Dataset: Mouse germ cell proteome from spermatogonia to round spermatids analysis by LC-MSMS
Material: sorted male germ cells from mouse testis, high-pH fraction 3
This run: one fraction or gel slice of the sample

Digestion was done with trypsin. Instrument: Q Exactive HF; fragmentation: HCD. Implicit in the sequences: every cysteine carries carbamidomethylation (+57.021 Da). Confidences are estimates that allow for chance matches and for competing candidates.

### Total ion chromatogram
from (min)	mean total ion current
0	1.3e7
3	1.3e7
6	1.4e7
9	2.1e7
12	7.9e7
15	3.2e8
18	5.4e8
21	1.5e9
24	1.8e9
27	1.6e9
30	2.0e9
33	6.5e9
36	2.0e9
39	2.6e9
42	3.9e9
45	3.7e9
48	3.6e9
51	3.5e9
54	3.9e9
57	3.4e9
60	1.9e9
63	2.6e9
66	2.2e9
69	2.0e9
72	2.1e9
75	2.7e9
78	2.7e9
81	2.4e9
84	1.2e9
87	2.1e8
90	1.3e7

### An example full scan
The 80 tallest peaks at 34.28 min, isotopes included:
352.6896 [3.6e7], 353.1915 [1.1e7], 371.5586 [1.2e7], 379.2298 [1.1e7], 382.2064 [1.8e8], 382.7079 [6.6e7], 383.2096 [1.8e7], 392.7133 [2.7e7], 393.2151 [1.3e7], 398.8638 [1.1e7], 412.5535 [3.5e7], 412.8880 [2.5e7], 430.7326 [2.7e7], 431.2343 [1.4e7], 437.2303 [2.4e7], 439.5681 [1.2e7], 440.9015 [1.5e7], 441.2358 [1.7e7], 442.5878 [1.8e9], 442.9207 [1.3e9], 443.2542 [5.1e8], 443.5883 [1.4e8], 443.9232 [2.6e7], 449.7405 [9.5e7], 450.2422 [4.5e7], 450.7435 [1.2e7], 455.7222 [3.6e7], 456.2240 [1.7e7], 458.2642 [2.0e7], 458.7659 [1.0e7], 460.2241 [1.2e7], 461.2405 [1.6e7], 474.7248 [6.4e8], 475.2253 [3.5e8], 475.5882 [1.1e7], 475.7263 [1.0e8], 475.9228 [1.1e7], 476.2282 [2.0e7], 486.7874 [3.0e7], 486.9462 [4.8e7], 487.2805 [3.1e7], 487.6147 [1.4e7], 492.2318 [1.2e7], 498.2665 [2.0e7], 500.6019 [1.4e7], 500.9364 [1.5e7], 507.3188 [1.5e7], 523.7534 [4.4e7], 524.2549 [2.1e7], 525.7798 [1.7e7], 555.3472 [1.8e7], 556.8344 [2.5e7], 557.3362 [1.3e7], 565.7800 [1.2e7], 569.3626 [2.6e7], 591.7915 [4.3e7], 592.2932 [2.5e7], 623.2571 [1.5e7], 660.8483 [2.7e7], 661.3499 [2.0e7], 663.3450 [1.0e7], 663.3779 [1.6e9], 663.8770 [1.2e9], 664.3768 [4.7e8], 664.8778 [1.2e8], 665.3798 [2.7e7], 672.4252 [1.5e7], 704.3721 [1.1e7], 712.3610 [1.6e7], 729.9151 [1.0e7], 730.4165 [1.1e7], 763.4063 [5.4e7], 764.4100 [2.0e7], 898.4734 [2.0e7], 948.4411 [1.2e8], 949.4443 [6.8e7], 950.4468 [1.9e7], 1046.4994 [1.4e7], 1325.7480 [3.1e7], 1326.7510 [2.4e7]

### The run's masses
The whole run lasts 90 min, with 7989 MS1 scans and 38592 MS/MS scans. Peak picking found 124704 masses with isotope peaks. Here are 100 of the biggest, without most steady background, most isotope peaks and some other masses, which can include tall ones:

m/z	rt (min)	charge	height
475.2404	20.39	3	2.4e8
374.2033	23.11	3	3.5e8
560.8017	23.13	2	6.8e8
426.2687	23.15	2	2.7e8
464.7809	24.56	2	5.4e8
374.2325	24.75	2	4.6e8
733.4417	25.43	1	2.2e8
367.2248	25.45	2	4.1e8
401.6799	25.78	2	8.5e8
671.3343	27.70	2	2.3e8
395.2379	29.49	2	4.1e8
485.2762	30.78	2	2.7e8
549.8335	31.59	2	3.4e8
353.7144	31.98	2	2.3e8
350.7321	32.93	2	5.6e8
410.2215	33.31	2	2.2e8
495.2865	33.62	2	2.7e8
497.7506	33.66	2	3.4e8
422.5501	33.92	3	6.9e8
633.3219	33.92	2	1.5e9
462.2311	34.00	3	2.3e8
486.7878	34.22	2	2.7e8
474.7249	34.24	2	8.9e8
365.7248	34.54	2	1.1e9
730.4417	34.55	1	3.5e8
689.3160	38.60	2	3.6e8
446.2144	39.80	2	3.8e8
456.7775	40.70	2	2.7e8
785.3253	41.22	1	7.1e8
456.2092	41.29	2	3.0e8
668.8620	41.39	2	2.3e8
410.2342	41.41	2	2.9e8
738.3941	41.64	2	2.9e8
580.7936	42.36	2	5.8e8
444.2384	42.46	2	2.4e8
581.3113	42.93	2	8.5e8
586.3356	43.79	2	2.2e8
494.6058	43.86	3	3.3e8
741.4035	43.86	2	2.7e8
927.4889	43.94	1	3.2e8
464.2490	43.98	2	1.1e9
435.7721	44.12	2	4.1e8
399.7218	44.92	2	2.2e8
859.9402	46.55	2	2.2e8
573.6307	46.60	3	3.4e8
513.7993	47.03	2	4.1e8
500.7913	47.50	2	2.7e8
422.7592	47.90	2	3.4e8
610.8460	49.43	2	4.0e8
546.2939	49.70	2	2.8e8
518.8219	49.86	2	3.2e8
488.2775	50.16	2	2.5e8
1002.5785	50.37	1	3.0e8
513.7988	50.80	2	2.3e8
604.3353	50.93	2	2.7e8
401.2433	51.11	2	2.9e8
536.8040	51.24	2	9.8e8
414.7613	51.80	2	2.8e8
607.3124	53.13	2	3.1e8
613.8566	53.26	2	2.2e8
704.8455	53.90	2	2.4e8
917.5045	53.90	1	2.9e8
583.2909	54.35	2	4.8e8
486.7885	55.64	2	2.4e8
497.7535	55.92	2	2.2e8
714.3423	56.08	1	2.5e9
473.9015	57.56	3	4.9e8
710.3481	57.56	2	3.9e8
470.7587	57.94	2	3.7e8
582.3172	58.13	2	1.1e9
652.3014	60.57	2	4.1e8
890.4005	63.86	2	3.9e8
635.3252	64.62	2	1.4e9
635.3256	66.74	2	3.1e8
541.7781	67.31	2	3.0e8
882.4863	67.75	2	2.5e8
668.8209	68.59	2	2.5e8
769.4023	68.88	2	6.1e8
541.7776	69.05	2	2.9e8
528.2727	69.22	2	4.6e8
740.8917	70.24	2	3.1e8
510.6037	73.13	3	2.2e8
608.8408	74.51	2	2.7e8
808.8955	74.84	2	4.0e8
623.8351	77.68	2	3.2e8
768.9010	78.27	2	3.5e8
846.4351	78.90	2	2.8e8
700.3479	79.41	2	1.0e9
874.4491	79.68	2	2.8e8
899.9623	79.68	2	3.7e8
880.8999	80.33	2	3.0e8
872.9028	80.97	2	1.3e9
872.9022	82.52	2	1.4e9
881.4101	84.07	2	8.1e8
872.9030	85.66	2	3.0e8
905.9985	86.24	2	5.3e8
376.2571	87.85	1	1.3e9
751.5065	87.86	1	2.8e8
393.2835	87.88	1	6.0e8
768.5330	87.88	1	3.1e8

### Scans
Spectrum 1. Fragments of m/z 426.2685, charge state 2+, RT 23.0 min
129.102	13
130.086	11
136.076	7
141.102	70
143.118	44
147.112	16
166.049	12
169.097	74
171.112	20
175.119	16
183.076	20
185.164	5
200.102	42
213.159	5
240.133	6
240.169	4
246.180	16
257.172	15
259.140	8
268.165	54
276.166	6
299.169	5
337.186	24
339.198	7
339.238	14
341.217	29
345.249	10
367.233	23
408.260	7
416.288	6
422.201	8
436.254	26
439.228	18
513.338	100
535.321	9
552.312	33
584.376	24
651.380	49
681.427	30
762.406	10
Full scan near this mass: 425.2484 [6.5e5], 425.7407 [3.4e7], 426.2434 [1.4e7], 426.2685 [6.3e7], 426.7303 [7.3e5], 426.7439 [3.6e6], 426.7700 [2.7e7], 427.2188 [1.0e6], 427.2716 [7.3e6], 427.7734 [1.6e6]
Labelled peaks: 513.338: y5 | 169.097: internal AP | 141.102: internal AP-CO | 268.165: b3 | 143.118: a2 | 681.427: y7 | 341.217: y7(2+) | 436.254: b5 | 584.376: y6 | 337.186: internal APAP | 367.233: internal PAVV | 171.112: b2 | 246.180: y2 | 147.112: y1 | 257.172: y5(2+) | 129.102: y1-H2O | 130.086: y1-NH3 | 345.249: y3 | 535.321: internal PAPAVV | 408.260: a5 | 339.198: b4 | 240.133: internal APA | 416.288: y4 | 240.169: a3
Assignment: VAPAPAVVK [99%]
Protein: Large ribosomal subunit protein eL8 (Rpl7a, P12970)
Another precursor seems to contribute: AQVIYTR [z=2] - 175.119: y1 | 200.102: b2 | 276.166: y2 | 299.169: b3 | 439.228: y3 | 552.312: y4 | 651.380: y5

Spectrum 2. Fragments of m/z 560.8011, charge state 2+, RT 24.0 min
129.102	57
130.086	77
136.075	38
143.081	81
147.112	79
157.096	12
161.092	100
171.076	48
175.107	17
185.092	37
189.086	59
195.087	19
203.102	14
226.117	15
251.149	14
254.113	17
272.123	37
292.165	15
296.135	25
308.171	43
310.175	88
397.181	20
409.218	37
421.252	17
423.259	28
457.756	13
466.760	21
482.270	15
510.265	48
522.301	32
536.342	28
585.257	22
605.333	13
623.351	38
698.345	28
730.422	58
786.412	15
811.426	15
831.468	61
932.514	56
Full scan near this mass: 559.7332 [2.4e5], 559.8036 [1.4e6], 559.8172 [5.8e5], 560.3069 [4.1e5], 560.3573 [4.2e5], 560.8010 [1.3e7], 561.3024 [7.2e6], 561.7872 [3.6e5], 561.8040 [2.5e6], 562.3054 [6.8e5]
Labelled peaks: 161.092: a2 | 310.175: y2 | 147.112: y1 | 130.086: y1-NH3 | 831.468: y7 | 189.086: b2 | 730.422: y6 | 129.102: y1-H2O | 932.514: y8 | 171.076: b2-H2O | 308.171: internal GHL | 136.075: immonium Y | 185.092: internal TT-H2O | 409.218: internal TGHL | 272.123: b3-H2O | 536.342: y4 | 423.259: y3 | 698.345: b7 | 296.135: internal TGH | 585.257: b6 | 466.760: y8(2+) | 397.181: internal TTGH | 195.087: internal GH | 175.107: internal TT-CO | 421.252: internal GHLI | 292.165: y2-H2O | 811.426: b8 | 203.102: internal TT | 251.149: internal HL | 457.756: y8-H2O(2+)
Assignment: STTTGHLIYK [99%]
Protein: Elongation factor 1-alpha 1 (Eef1a1, P10126) (or a close relative)

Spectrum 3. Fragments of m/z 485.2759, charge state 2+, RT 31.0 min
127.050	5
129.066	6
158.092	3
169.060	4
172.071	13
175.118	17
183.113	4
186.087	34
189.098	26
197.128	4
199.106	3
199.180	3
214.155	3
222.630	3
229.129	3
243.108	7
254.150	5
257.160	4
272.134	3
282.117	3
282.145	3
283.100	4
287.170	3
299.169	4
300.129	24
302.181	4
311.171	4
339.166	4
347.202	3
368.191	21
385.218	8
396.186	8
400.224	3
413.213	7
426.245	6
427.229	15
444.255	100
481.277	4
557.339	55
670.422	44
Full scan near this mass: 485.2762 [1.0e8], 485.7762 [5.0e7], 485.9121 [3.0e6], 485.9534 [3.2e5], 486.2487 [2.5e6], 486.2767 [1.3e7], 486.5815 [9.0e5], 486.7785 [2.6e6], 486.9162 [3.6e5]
Labelled peaks: 444.255: y4 | 557.339: y5 | 670.422: y6 | 186.087: internal GQ | 300.129: b4 | 175.118: y1 | 427.229: y4-NH3 | 172.071: b3 | 385.218: a5 | 396.186: b5-NH3 | 243.108: internal GGQ | 413.213: b5 | 426.245: y4-H2O | 283.100: b4-NH3 | 299.169: internal GQI | 199.106: internal PT | 282.117: b4-H2O | 229.129: y2-NH3 | 158.092: y1-NH3 | 347.202: y3 | 272.134: a4
Assignment: GGGQIIPTAR [99%]
Protein: Elongation factor 2 (Eef2, P58252) (or a close relative)

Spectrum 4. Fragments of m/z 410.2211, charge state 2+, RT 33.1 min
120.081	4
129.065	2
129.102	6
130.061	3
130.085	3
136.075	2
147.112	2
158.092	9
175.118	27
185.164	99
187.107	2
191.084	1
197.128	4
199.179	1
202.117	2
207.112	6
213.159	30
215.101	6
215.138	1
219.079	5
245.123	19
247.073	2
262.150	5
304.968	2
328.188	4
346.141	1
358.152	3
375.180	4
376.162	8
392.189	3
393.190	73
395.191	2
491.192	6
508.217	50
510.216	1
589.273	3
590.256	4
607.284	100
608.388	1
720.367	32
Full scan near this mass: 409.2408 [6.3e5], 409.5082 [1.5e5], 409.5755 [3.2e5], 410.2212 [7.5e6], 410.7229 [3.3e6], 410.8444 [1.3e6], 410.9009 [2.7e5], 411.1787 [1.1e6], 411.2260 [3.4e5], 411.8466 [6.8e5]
Labelled peaks: 607.284: y5 | 185.164: a2 | 393.190: y3 | 508.217: y4 | 720.367: y6 | 213.159: b2 | 175.118: y1 | 245.123: y2-NH3 | 158.092: y1-NH3 | 376.162: y3-NH3 | 215.101: internal VD | 491.192: y4-NH3 | 262.150: y2 | 219.079: internal MS | 375.180: y3-H2O | 590.256: y5-NH3 | 328.188: internal LVD | 589.273: y5-H2O | 247.073: internal DM | 187.107: internal VD-CO | 346.141: internal VDM | 191.084: internal MS-CO
Assignment: VLVDMSR [99%]
Protein: T-complex protein 1 subunit beta (Cct2, P80314)

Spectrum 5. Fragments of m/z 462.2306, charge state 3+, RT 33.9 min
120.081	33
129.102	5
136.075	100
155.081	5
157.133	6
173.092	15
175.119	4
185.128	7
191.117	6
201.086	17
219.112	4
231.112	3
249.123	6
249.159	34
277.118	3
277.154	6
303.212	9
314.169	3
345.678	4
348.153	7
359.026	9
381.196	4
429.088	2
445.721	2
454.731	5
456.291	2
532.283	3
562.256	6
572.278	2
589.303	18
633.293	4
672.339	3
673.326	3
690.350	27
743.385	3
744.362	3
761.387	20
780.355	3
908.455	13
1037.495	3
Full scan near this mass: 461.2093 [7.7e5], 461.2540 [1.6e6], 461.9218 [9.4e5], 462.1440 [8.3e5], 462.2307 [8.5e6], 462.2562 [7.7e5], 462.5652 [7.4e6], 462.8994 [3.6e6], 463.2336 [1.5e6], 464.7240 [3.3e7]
Labelled peaks: 136.075: immonium Y | 249.159: a2 | 120.081: immonium F | 690.350: y6 | 761.387: y7 | 589.303: y5 | 201.086: internal AE | 173.092: internal AT | 908.455: y8 | 303.212: y2 | 185.128: internal LA | 348.153: internal AEF | 277.154: b2 | 157.133: internal LA-CO | 191.117: internal FA-CO | 249.123: internal EF-CO | 155.081: internal AT-H2O | 454.731: y8(2+) | 129.102: y1-H2O | 219.112: internal FA | 345.678: y6(2+) | 381.196: y7(2+) | 532.283: y4 | 314.169: internal LAE | 673.326: y6-NH3 | 744.362: y7-NH3 | 672.339: y6-H2O | 1037.495: y9 | 277.118: internal EF | 445.721: y8-H2O(2+) | 572.278: y5-NH3
Assignment: YLAEFATGNDRK [99%]
Protein: 14-3-3 protein epsilon (Ywhae, P62259)

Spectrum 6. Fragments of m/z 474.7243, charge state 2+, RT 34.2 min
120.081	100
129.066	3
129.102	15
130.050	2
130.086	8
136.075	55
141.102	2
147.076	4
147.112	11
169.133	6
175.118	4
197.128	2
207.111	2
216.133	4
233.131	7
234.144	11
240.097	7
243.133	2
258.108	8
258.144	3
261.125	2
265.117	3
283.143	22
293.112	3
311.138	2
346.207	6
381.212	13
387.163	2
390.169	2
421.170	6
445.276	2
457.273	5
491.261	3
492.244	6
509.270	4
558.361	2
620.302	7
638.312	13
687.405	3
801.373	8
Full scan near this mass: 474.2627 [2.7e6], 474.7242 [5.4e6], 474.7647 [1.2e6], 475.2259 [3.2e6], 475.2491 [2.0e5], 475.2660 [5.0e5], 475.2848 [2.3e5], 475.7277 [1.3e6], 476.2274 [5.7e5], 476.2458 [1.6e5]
Labelled peaks: 120.081: immonium F | 136.075: immonium Y | 283.143: a2 | 129.102: y1-H2O | 381.212: y3 | 638.312: y5 | 234.144: y2 | 147.112: y1 | 801.373: y6 | 130.086: y1-NH3 | 258.108: internal EQ | 620.302: y5-H2O | 240.097: internal EQ-H2O | 492.244: y4-NH3 | 421.170: internal YEQ | 509.270: y4 | 216.133: y2-H2O | 293.112: internal YE | 491.261: y4-H2O | 265.117: internal YE-CO | 311.138: b2
Assignment: FYEQFSK [99%]
Protein: Heat shock protein HSP 90-alpha (Hsp90aa1, P07901)
Another precursor seems to contribute: M(+15.99)LELVAQK [z=2] - 261.125: b2 | 346.207: y3 | 390.169: b3 | 445.276: y4 | 558.361: y5 | 687.405: y6

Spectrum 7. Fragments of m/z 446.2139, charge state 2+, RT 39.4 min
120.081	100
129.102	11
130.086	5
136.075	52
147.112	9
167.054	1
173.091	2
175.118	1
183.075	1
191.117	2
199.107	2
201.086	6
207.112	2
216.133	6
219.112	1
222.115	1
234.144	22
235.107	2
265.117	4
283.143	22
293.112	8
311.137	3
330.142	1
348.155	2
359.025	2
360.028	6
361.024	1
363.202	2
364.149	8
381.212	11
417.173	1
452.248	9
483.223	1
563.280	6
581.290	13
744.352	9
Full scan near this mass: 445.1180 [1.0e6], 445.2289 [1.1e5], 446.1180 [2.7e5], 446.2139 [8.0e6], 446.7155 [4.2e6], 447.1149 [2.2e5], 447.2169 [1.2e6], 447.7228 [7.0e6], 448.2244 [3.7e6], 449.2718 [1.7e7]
Labelled peaks: 120.081: immonium F | 136.075: immonium Y | 234.144: y2 | 283.143: a2 | 581.290: y5 | 129.102: y1-H2O | 381.212: y3 | 452.248: y4 | 744.352: y6 | 147.112: y1 | 293.112: internal YE | 364.149: internal YEA | 201.086: internal EA | 216.133: y2-H2O | 563.280: y5-H2O | 130.086: y1-NH3 | 265.117: internal YE-CO | 311.137: b2 | 173.091: internal EA-CO | 348.155: internal EAF | 235.107: internal FS | 207.112: internal FS-CO | 363.202: y3-H2O | 191.117: internal AF-CO | 219.112: internal AF | 330.142: internal EAF-H2O | 183.075: internal EA-H2O
Assignment: FYEAFSK [99%]
Protein: Heat shock protein HSP 90-beta (Hsp90ab1, P11499)

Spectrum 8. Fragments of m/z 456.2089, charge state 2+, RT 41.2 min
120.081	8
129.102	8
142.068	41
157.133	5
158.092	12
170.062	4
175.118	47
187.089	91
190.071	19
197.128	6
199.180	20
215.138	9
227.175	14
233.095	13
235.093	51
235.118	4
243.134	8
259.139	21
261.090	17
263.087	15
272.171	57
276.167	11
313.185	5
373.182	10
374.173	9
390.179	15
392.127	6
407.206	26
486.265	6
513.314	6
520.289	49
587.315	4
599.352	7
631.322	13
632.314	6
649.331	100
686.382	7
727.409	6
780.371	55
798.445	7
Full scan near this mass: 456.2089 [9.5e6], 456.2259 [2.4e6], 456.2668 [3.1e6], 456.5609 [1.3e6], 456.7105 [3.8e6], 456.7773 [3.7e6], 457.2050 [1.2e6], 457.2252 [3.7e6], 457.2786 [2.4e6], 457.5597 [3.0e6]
Labelled peaks: 649.331: y5 | 780.371: y6 | 235.093: a2 | 520.289: y4 | 175.118: y1 | 407.206: y3 | 259.139: y2-NH3 | 261.090: internal ME | 390.179: y3-NH3 | 263.087: b2 | 233.095: internal MT | 631.322: y5-H2O | 158.092: y1-NH3 | 276.167: y2 | 215.138: internal EI-CO | 374.173: internal MEI | 243.134: internal EI | 392.127: b3
Assignment: MMEIMTR [99%]
Protein: Small ribosomal subunit protein eS1 (Rps3a, P97351)

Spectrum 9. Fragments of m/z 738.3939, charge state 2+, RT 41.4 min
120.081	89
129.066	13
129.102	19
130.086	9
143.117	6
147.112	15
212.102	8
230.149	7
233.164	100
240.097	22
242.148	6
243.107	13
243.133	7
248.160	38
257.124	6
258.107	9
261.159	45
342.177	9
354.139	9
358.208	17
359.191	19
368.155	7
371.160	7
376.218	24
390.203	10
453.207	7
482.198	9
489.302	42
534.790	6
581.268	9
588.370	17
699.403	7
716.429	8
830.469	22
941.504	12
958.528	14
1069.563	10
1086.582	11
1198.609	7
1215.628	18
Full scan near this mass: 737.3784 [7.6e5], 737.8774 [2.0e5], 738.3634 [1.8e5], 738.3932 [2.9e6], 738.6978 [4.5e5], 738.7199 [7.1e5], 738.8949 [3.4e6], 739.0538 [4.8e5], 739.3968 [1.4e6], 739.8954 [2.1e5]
Labelled peaks: 233.164: a2 | 120.081: immonium F | 261.159: b2 | 489.302: y4 | 248.160: y2 | 376.218: y3 | 830.469: y7 | 240.097: internal EQ-H2O | 359.191: y3-NH3 | 129.102: y1-H2O | 1215.628: y10 | 358.208: y3-H2O | 588.370: y5 | 147.112: y1 | 958.528: y8 | 243.107: internal QN | 941.504: y8-NH3 | 1086.582: y9 | 1069.563: y9-NH3 | 390.203: b3 | 342.177: internal NQV | 130.086: y1-NH3 | 258.107: internal EQ | 716.429: y6 | 1198.609: y10-NH3 | 699.403: y6-NH3 | 243.133: internal LE | 230.149: y2-H2O | 257.124: internal QQ | 242.148: internal LQ | 534.790: y9-H2O(2+)
Assignment: FLEQQNQVLQTK [99%]
Protein: Keratin, type II cytoskeletal 2 epidermal (KRT2, P35908, Homo sapiens) (or a close relative), a common contaminant

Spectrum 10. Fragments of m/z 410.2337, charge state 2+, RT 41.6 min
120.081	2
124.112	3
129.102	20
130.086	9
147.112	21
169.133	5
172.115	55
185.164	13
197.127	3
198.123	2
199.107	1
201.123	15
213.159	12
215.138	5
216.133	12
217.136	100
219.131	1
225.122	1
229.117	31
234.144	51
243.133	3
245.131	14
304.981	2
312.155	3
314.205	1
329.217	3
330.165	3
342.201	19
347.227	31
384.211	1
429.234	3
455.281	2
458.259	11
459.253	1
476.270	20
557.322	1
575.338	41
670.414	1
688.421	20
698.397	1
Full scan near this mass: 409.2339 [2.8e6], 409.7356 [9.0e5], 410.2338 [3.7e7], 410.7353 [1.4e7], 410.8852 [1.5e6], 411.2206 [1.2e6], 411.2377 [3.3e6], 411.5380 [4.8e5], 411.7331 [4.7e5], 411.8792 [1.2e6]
Labelled peaks: 217.136: a2 | 234.144: y2 | 575.338: y5 | 229.117: internal VE | 347.227: y3 | 147.112: y1 | 688.421: y6 | 129.102: y1-H2O | 476.270: y4 | 342.201: internal LVE | 201.123: internal LS | 245.131: b2 | 185.164: internal LV-CO | 213.159: internal LV | 216.133: y2-H2O | 458.259: y4-H2O | 130.086: y1-NH3 | 215.138: internal EL-CO | 312.155: internal ELS-H2O | 243.133: internal EL | 329.217: y3-H2O | 330.165: internal ELS | 429.234: internal VELS | 455.281: internal LVEL | 225.122: internal EL-H2O | 557.322: y5-H2O | 670.414: y6-H2O
Assignment: MLVELSK [99%]
Protein: T-complex protein 1 subunit delta (Cct4, P80315)

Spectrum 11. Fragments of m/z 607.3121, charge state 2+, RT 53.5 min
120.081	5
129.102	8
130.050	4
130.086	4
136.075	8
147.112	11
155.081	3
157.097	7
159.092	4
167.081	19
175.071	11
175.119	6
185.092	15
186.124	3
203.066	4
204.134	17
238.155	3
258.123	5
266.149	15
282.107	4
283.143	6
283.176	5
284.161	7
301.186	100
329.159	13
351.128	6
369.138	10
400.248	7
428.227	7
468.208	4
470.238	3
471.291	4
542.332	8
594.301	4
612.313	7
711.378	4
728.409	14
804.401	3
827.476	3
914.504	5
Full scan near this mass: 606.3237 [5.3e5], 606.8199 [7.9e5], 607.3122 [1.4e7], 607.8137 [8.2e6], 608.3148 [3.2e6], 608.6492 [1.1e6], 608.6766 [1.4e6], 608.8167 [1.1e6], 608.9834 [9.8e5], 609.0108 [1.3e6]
Labelled peaks: 301.186: y3 | 167.081: internal SP-H2O | 204.134: y2 | 185.092: internal SP | 728.409: y7 | 329.159: internal WAA | 175.071: a2 | 147.112: y1 | 369.138: b4-H2O | 129.102: y1-H2O | 542.332: y6 | 612.313: internal PSVWAA | 428.227: internal VWAA | 157.097: internal SP-CO | 284.161: y3-NH3 | 283.176: y3-H2O | 914.504: y9 | 258.123: internal WA | 471.291: y5 | 468.208: b5-H2O | 282.107: b3-H2O | 203.066: b2 | 711.378: y7-NH3 | 159.092: immonium W | 130.086: y1-NH3 | 155.081: internal PG | 470.238: internal PSVW | 186.124: y2-H2O | 827.476: y8
Assignment: DSPSVWAAVPGK [99%]
Protein: Profilin-1 (Pfn1, P62962)

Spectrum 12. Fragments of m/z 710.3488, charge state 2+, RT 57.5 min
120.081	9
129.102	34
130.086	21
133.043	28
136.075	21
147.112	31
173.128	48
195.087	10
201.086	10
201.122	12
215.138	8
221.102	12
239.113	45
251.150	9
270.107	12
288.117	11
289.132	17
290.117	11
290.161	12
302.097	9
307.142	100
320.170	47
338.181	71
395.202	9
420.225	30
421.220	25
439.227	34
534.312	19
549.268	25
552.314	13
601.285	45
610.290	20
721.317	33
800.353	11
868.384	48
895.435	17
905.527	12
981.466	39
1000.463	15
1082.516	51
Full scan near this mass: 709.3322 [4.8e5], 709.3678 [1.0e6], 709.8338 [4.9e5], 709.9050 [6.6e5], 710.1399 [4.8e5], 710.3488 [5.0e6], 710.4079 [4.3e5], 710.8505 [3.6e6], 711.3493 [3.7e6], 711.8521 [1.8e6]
Labelled peaks: 307.142: y2 | 338.181: b3 | 1082.516: y9 | 868.384: y7 | 173.128: a2 | 320.170: b3-H2O | 239.113: internal HT | 601.285: y10-H2O(2+) | 981.466: y8 | 439.227: b4 | 129.102: y1-H2O | 721.317: y6 | 147.112: y1 | 420.225: y3 | 133.043: immonium C(cam) | 549.268: y4 | 421.220: b4-H2O | 130.086: y1-NH3 | 610.290: y10(2+) | 289.132: y2-H2O | 1000.463: b9 | 552.314: b5 | 201.122: b2 | 221.102: internal HT-H2O | 290.117: y2-NH3 | 302.097: internal GDE | 251.150: internal LH | 120.081: immonium F | 215.138: internal TL
Assignment: SLHTLFGDELCK [99%]
Protein: Albumin (ALB, P02769, Bos taurus), a common contaminant

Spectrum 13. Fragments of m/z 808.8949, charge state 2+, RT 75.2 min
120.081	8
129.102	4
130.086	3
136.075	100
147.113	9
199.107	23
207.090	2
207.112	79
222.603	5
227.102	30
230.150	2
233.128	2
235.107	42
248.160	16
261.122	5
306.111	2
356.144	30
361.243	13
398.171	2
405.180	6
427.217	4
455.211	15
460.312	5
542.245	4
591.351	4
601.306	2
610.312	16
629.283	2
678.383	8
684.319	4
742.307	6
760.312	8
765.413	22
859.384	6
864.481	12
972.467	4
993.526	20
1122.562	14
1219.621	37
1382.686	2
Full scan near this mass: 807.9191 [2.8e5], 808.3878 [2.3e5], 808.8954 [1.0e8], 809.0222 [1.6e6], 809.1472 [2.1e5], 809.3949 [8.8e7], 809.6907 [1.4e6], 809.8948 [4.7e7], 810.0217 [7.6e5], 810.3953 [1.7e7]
Labelled peaks: 136.075: immonium Y | 207.112: a2 | 235.107: b2 | 1219.621: y11 | 227.102: internal PE | 356.144: internal PEE | 199.107: internal PE-CO | 765.413: y7 | 993.526: y9 | 248.160: y2 | 610.312: y11(2+) | 455.211: internal PEEV | 1122.562: y10 | 361.243: y3 | 864.481: y8 | 147.113: y1 | 678.383: y6 | 120.081: immonium F | 405.180: internal VSSM | 460.312: y4 | 261.122: internal YP | 129.102: y1-H2O | 542.245: internal PEEVS | 591.351: y5 | 130.086: y1-NH3 | 601.306: y11-H2O(2+) | 233.128: internal YP-CO | 398.171: b3 | 230.150: y2-H2O | 1382.686: y12 | 306.111: internal SSM
Assignment: SFYPEEVSSMVLTK [99%]
Protein: Heat shock cognate 71 kDa protein (Hspa8, P63017)

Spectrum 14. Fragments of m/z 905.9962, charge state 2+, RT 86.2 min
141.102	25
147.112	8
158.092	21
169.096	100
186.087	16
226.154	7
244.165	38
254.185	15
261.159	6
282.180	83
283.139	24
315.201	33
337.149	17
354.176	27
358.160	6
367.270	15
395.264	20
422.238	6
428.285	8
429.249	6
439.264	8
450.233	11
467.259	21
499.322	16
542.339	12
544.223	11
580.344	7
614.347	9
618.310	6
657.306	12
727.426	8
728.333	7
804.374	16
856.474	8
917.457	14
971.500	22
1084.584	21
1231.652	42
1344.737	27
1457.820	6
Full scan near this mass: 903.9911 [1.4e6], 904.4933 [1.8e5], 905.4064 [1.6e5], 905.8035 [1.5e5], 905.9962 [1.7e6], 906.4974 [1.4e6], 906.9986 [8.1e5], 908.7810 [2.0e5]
Labelled peaks: 169.096: internal AP | 282.180: internal PAI | 1231.652: y11 | 244.165: y2 | 315.201: y3 | 354.176: b4 | 1344.737: y12 | 141.102: internal AP-CO | 283.139: b3 | 971.500: y9 | 158.092: a2 | 467.259: b5 | 395.264: internal PAII | 337.149: b4-NH3 | 186.087: b2 | 499.322: y5 | 450.233: b5-NH3 | 614.347: y6 | 856.474: y8 | 439.264: a5 | 147.112: y1 | 428.285: y4 | 226.154: y2-H2O | 580.344: b6 | 358.160: internal IDE | 1457.820: y13 | 261.159: internal IF
Assignment: NAPAIIFIDELDAIAPK [99%]
Protein: Transitional endoplasmic reticulum ATPase (Vcp, Q01853)

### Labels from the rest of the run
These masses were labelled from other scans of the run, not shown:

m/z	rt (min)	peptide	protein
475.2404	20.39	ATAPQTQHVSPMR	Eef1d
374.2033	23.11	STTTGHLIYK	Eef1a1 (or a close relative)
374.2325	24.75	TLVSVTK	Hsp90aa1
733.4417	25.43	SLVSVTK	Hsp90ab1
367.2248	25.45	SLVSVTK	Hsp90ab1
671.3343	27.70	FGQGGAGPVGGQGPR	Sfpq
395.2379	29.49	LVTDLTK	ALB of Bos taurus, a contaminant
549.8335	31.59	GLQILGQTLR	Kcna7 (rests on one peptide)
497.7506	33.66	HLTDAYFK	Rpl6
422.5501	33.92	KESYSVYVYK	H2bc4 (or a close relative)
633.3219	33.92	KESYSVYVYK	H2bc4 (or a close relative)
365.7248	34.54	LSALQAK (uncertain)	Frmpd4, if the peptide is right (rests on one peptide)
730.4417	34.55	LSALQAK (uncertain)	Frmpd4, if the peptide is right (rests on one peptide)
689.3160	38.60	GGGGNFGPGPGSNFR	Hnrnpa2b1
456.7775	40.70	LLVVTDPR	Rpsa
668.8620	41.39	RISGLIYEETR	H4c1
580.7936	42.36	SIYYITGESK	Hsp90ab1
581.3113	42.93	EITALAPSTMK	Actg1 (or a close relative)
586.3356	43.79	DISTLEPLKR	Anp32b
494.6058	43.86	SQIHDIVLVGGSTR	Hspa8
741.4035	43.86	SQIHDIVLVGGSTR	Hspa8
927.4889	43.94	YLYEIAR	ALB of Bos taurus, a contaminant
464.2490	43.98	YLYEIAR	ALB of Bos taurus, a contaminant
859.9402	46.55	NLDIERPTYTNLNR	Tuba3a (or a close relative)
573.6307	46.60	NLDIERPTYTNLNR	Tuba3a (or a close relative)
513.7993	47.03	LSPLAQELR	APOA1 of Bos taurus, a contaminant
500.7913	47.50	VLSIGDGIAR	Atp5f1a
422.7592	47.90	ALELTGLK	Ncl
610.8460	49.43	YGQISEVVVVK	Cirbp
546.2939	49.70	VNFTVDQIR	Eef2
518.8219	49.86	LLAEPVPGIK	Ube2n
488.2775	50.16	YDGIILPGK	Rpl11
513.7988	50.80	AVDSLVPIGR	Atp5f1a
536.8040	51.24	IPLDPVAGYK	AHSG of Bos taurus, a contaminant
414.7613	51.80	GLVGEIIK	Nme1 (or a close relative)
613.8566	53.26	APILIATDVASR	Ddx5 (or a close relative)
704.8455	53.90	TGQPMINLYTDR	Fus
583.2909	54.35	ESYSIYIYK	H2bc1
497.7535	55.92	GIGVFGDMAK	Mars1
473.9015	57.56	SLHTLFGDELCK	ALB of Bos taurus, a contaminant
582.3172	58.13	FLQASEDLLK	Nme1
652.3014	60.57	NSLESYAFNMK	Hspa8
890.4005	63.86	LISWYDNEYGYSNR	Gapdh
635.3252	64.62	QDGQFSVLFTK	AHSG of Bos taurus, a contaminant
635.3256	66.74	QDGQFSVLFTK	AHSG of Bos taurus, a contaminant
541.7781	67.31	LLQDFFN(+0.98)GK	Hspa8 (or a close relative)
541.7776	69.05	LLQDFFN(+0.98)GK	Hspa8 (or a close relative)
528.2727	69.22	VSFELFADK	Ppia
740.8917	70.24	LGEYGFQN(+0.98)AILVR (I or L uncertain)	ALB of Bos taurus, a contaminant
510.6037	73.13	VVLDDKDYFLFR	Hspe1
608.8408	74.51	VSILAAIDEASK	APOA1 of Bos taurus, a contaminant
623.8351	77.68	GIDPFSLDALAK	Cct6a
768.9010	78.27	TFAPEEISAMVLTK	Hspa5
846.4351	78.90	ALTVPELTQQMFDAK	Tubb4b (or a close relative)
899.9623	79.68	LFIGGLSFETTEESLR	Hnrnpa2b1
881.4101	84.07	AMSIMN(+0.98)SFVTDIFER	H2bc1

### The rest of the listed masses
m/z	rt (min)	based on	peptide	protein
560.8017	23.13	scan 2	STTTGHLIYK	Eef1a1 (or a close relative)
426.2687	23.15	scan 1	VAPAPAVVK	Rpl7a
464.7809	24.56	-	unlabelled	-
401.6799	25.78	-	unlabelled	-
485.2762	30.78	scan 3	GGGQIIPTAR	Eef2 (or a close relative)
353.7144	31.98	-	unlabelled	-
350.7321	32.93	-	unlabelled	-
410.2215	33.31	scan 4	VLVDMSR	Cct2
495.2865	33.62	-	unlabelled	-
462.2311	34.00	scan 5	YLAEFATGNDRK	Ywhae
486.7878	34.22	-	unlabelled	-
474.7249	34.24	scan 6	FYEQFSK	Hsp90aa1
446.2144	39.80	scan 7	FYEAFSK	Hsp90ab1
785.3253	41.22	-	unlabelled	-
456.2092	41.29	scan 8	MMEIMTR	Rps3a
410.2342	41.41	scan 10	MLVELSK	Cct4
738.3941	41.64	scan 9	FLEQQNQVLQTK	KRT2 of Homo sapiens (or a close relative), a contaminant
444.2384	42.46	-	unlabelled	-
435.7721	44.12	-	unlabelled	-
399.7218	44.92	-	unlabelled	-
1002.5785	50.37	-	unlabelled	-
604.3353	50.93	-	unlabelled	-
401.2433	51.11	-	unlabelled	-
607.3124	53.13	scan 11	DSPSVWAAVPGK	Pfn1
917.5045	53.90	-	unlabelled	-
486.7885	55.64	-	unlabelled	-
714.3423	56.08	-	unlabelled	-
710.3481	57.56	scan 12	SLHTLFGDELCK	ALB of Bos taurus, a contaminant
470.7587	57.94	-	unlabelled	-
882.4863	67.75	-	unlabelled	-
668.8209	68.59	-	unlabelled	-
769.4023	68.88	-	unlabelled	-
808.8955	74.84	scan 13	SFYPEEVSSMVLTK	Hspa8
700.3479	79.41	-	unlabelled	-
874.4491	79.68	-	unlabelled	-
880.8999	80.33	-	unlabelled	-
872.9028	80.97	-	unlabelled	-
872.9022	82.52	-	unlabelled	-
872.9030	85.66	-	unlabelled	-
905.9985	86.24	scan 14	NAPAIIFIDELDAIAPK	Vcp
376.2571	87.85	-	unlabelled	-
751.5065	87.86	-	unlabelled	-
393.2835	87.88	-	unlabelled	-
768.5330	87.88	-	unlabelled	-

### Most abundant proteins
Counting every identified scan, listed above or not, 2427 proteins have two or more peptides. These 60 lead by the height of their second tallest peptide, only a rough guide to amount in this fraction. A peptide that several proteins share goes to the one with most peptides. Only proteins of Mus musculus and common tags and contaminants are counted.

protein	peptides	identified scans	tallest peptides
Alpha-2-HS-glycoprotein (AHSG, P12763, Bos taurus), a common contaminant	15	44	1.4e9 9.8e8 4.3e7
Elongation factor 1-alpha 1 (Eef1a1, P10126)	12	32	1.3e9 6.8e8 2.1e8
Albumin (ALB, P02769, Bos taurus), a common contaminant	25	78	1.1e9 4.9e8 4.1e8
Histone H2B type 1-A (H2bc1, P70696)	5	10	8.1e8 4.8e8 5.8e6
Heat shock protein HSP 90-alpha (Hsp90aa1, P07901)	11	19	8.9e8 4.6e8 1.7e8
Heat shock cognate 71 kDa protein (Hspa8, P63017)	24	84	5.1e8 4.4e8 4.1e8
Heat shock protein HSP 90-beta (Hsp90ab1, P11499)	18	26	5.8e8 4.1e8 3.8e8
Heterogeneous nuclear ribonucleoproteins A2/B1 (Hnrnpa2b1, O88569)	8	23	3.7e8 3.6e8 1.1e8
Tubulin alpha-3 chain (Tuba3a, P05214)	18	34	3.7e8 3.4e8 8.0e7
Elongation factor 2 (Eef2, P58252)	16	32	4.5e8 2.8e8 2.7e8
Nucleoside diphosphate kinase A (Nme1, P15532)	5	9	1.1e9 2.8e8 6.2e7
Apolipoprotein A-I (APOA1, P15497, Bos taurus), a common contaminant	13	21	4.1e8 2.7e8 4.0e7
Histone H4 (H4c1, P62806)	12	111	1.9e9 2.3e8 6.6e7
ATP synthase F(1) complex subunit alpha, mitochondrial (Atp5f1a, Q03265)	9	13	2.7e8 2.3e8 1.9e8
10 kDa heat shock protein, mitochondrial (Hspe1, Q64433)	3	8	4.0e8 2.2e8 5.8e5
Endoplasmic reticulum chaperone BiP (Hspa5, P20029)	10	24	3.5e8 2.0e8 1.3e8
Large ribosomal subunit protein eL8 (Rpl7a, P12970)	7	12	2.7e8 2.0e8 1.3e7
T-complex protein 1 subunit gamma (Cct3, P80318)	14	30	2.0e8 1.8e8 1.8e8
Protein disulfide-isomerase A3 (Pdia3, P27773)	16	21	2.1e8 1.8e8 7.4e7
Tubulin beta-4B chain (Tubb4b, P68372)	11	21	2.8e8 1.8e8 8.3e7
T-complex protein 1 subunit beta (Cct2, P80314)	10	22	2.2e8 1.7e8 1.2e8
T-complex protein 1 subunit zeta (Cct6a, P80317)	9	19	3.2e8 1.7e8 1.5e8
Acidic leucine-rich nuclear phosphoprotein 32 family member B (Anp32b, Q9EST5)	6	10	2.2e8 1.4e8 3.4e7
Pre-mRNA-processing factor 19 (Prpf19, Q99KP6)	6	9	1.4e8 1.4e8 1.5e7
Thimet oligopeptidase (Thop1, Q8C1A5)	10	19	1.7e8 1.3e8 1.1e8
Elongation factor 1-delta (Eef1d, P57776)	4	7	2.4e8 1.3e8 8.3e6
Transitional endoplasmic reticulum ATPase (Vcp, Q01853)	14	22	5.3e8 1.2e8 3.9e7
Probable ATP-dependent RNA helicase DDX5 (Ddx5, Q61656)	12	21	2.2e8 1.2e8 1.2e8
T-complex protein 1 subunit delta (Cct4, P80315)	9	14	2.9e8 1.2e8 1.1e8
Proteasome subunit beta type-6 (Psmb6, Q60692)	5	7	1.2e8 1.2e8 2.0e7
Clathrin heavy chain 1 (Cltc, Q68FD5)	23	31	2.0e8 1.1e8 1.1e8
Protein disulfide-isomerase A4 (Pdia4, P08003)	14	30	1.7e8 1.1e8 8.3e7
Protein disulfide-isomerase (P4hb, P09103)	13	19	1.2e8 1.1e8 6.8e7
Inorganic pyrophosphatase (Ppa1, Q9D819)	9	19	1.5e8 1.1e8 4.0e7
Poly [ADP-ribose] polymerase (Parp1, Q921K2)	10	18	1.2e8 1.1e8 6.5e7
Small ribosomal subunit protein uS2 (Rpsa, P14206)	7	13	2.7e8 1.1e8 4.8e7
Keratin, type II cytoskeletal 2 epidermal (KRT2, P35908, Homo sapiens), a common contaminant	8	12	2.9e8 1.1e8 3.9e7
Dolichyl-diphosphooligosaccharide--protein glycosyltransferase subunit 1 (Rpn1, Q91YQ5)	7	12	1.2e8 1.1e8 1.0e8
Transaldolase (Taldo1, Q93092)	5	9	1.1e8 1.1e8 1.1e8
Small ribosomal subunit protein eS25 (Rps25, P62852)	3	4	1.2e8 1.1e8 7.1e7
Endoplasmin (Hsp90b1, P08113)	13	37	1.7e8 1.0e8 7.8e7
ATP synthase F(1) complex catalytic subunit beta, mitochondrial (Atp5f1b, P56480)	14	24	1.1e8 1.0e8 7.5e7
Aconitate hydratase, mitochondrial (Aco2, Q99KI0)	10	17	1.1e8 1.0e8 5.6e7
Heterogeneous nuclear ribonucleoproteins C1/C2 (Hnrnpc, Q9Z204)	3	9	1.2e8 1.0e8 8.2e6
Eukaryotic translation initiation factor 2 subunit 1 (Eif2s1, Q6ZWX6)	4	7	1.2e8 1.0e8 3.3e7
T-complex protein 1 subunit theta (Cct8, P42932)	8	17	1.5e8 9.9e7 8.8e7
Heterogeneous nuclear ribonucleoprotein M (Hnrnpm, Q9D0E1)	11	32	1.3e8 9.8e7 9.7e7
Alpha-enolase (Eno1, P17182)	8	12	9.7e7 9.6e7 7.0e7
Elongation factor 1-gamma (Eef1g, Q9D8N0)	6	11	1.4e8 9.5e7 5.7e7
Vitamin D-binding protein (GC, Q3MHN5, Bos taurus), a common contaminant	6	6	9.8e7 9.4e7 3.2e6
60 kDa heat shock protein, mitochondrial (Hspd1, P63038)	15	25	1.3e8 9.3e7 2.3e7
T-complex protein 1 subunit eta (Cct7, P80313)	14	21	1.8e8 9.3e7 1.7e7
Stress-70 protein, mitochondrial (Hspa9, P38647)	10	16	1.2e8 9.3e7 6.3e7
Peroxiredoxin-1 (Prdx1, P35700)	6	14	3.3e8 9.0e7 6.4e7
T-complex protein 1 subunit alpha (Tcp1, P11983)	10	16	1.0e8 8.8e7 1.9e7
Fibronectin (Fn1, P11276)	8	12	1.2e8 8.8e7 4.7e7
SUMO-activating enzyme subunit 2 (Uba2, Q9Z1F9)	5	8	1.0e8 8.8e7 5.8e7
Peptidyl-prolyl cis-trans isomerase FKBP3 (Fkbp3, Q62446)	6	8	1.8e8 8.4e7 4.1e6
CTP synthase 1 (Ctps1, P70698)	2	3	1.1e8 8.4e7
Phosphatidylethanolamine-binding protein 1 (Pebp1, P70296)	7	12	1.8e8 8.2e7 4.7e6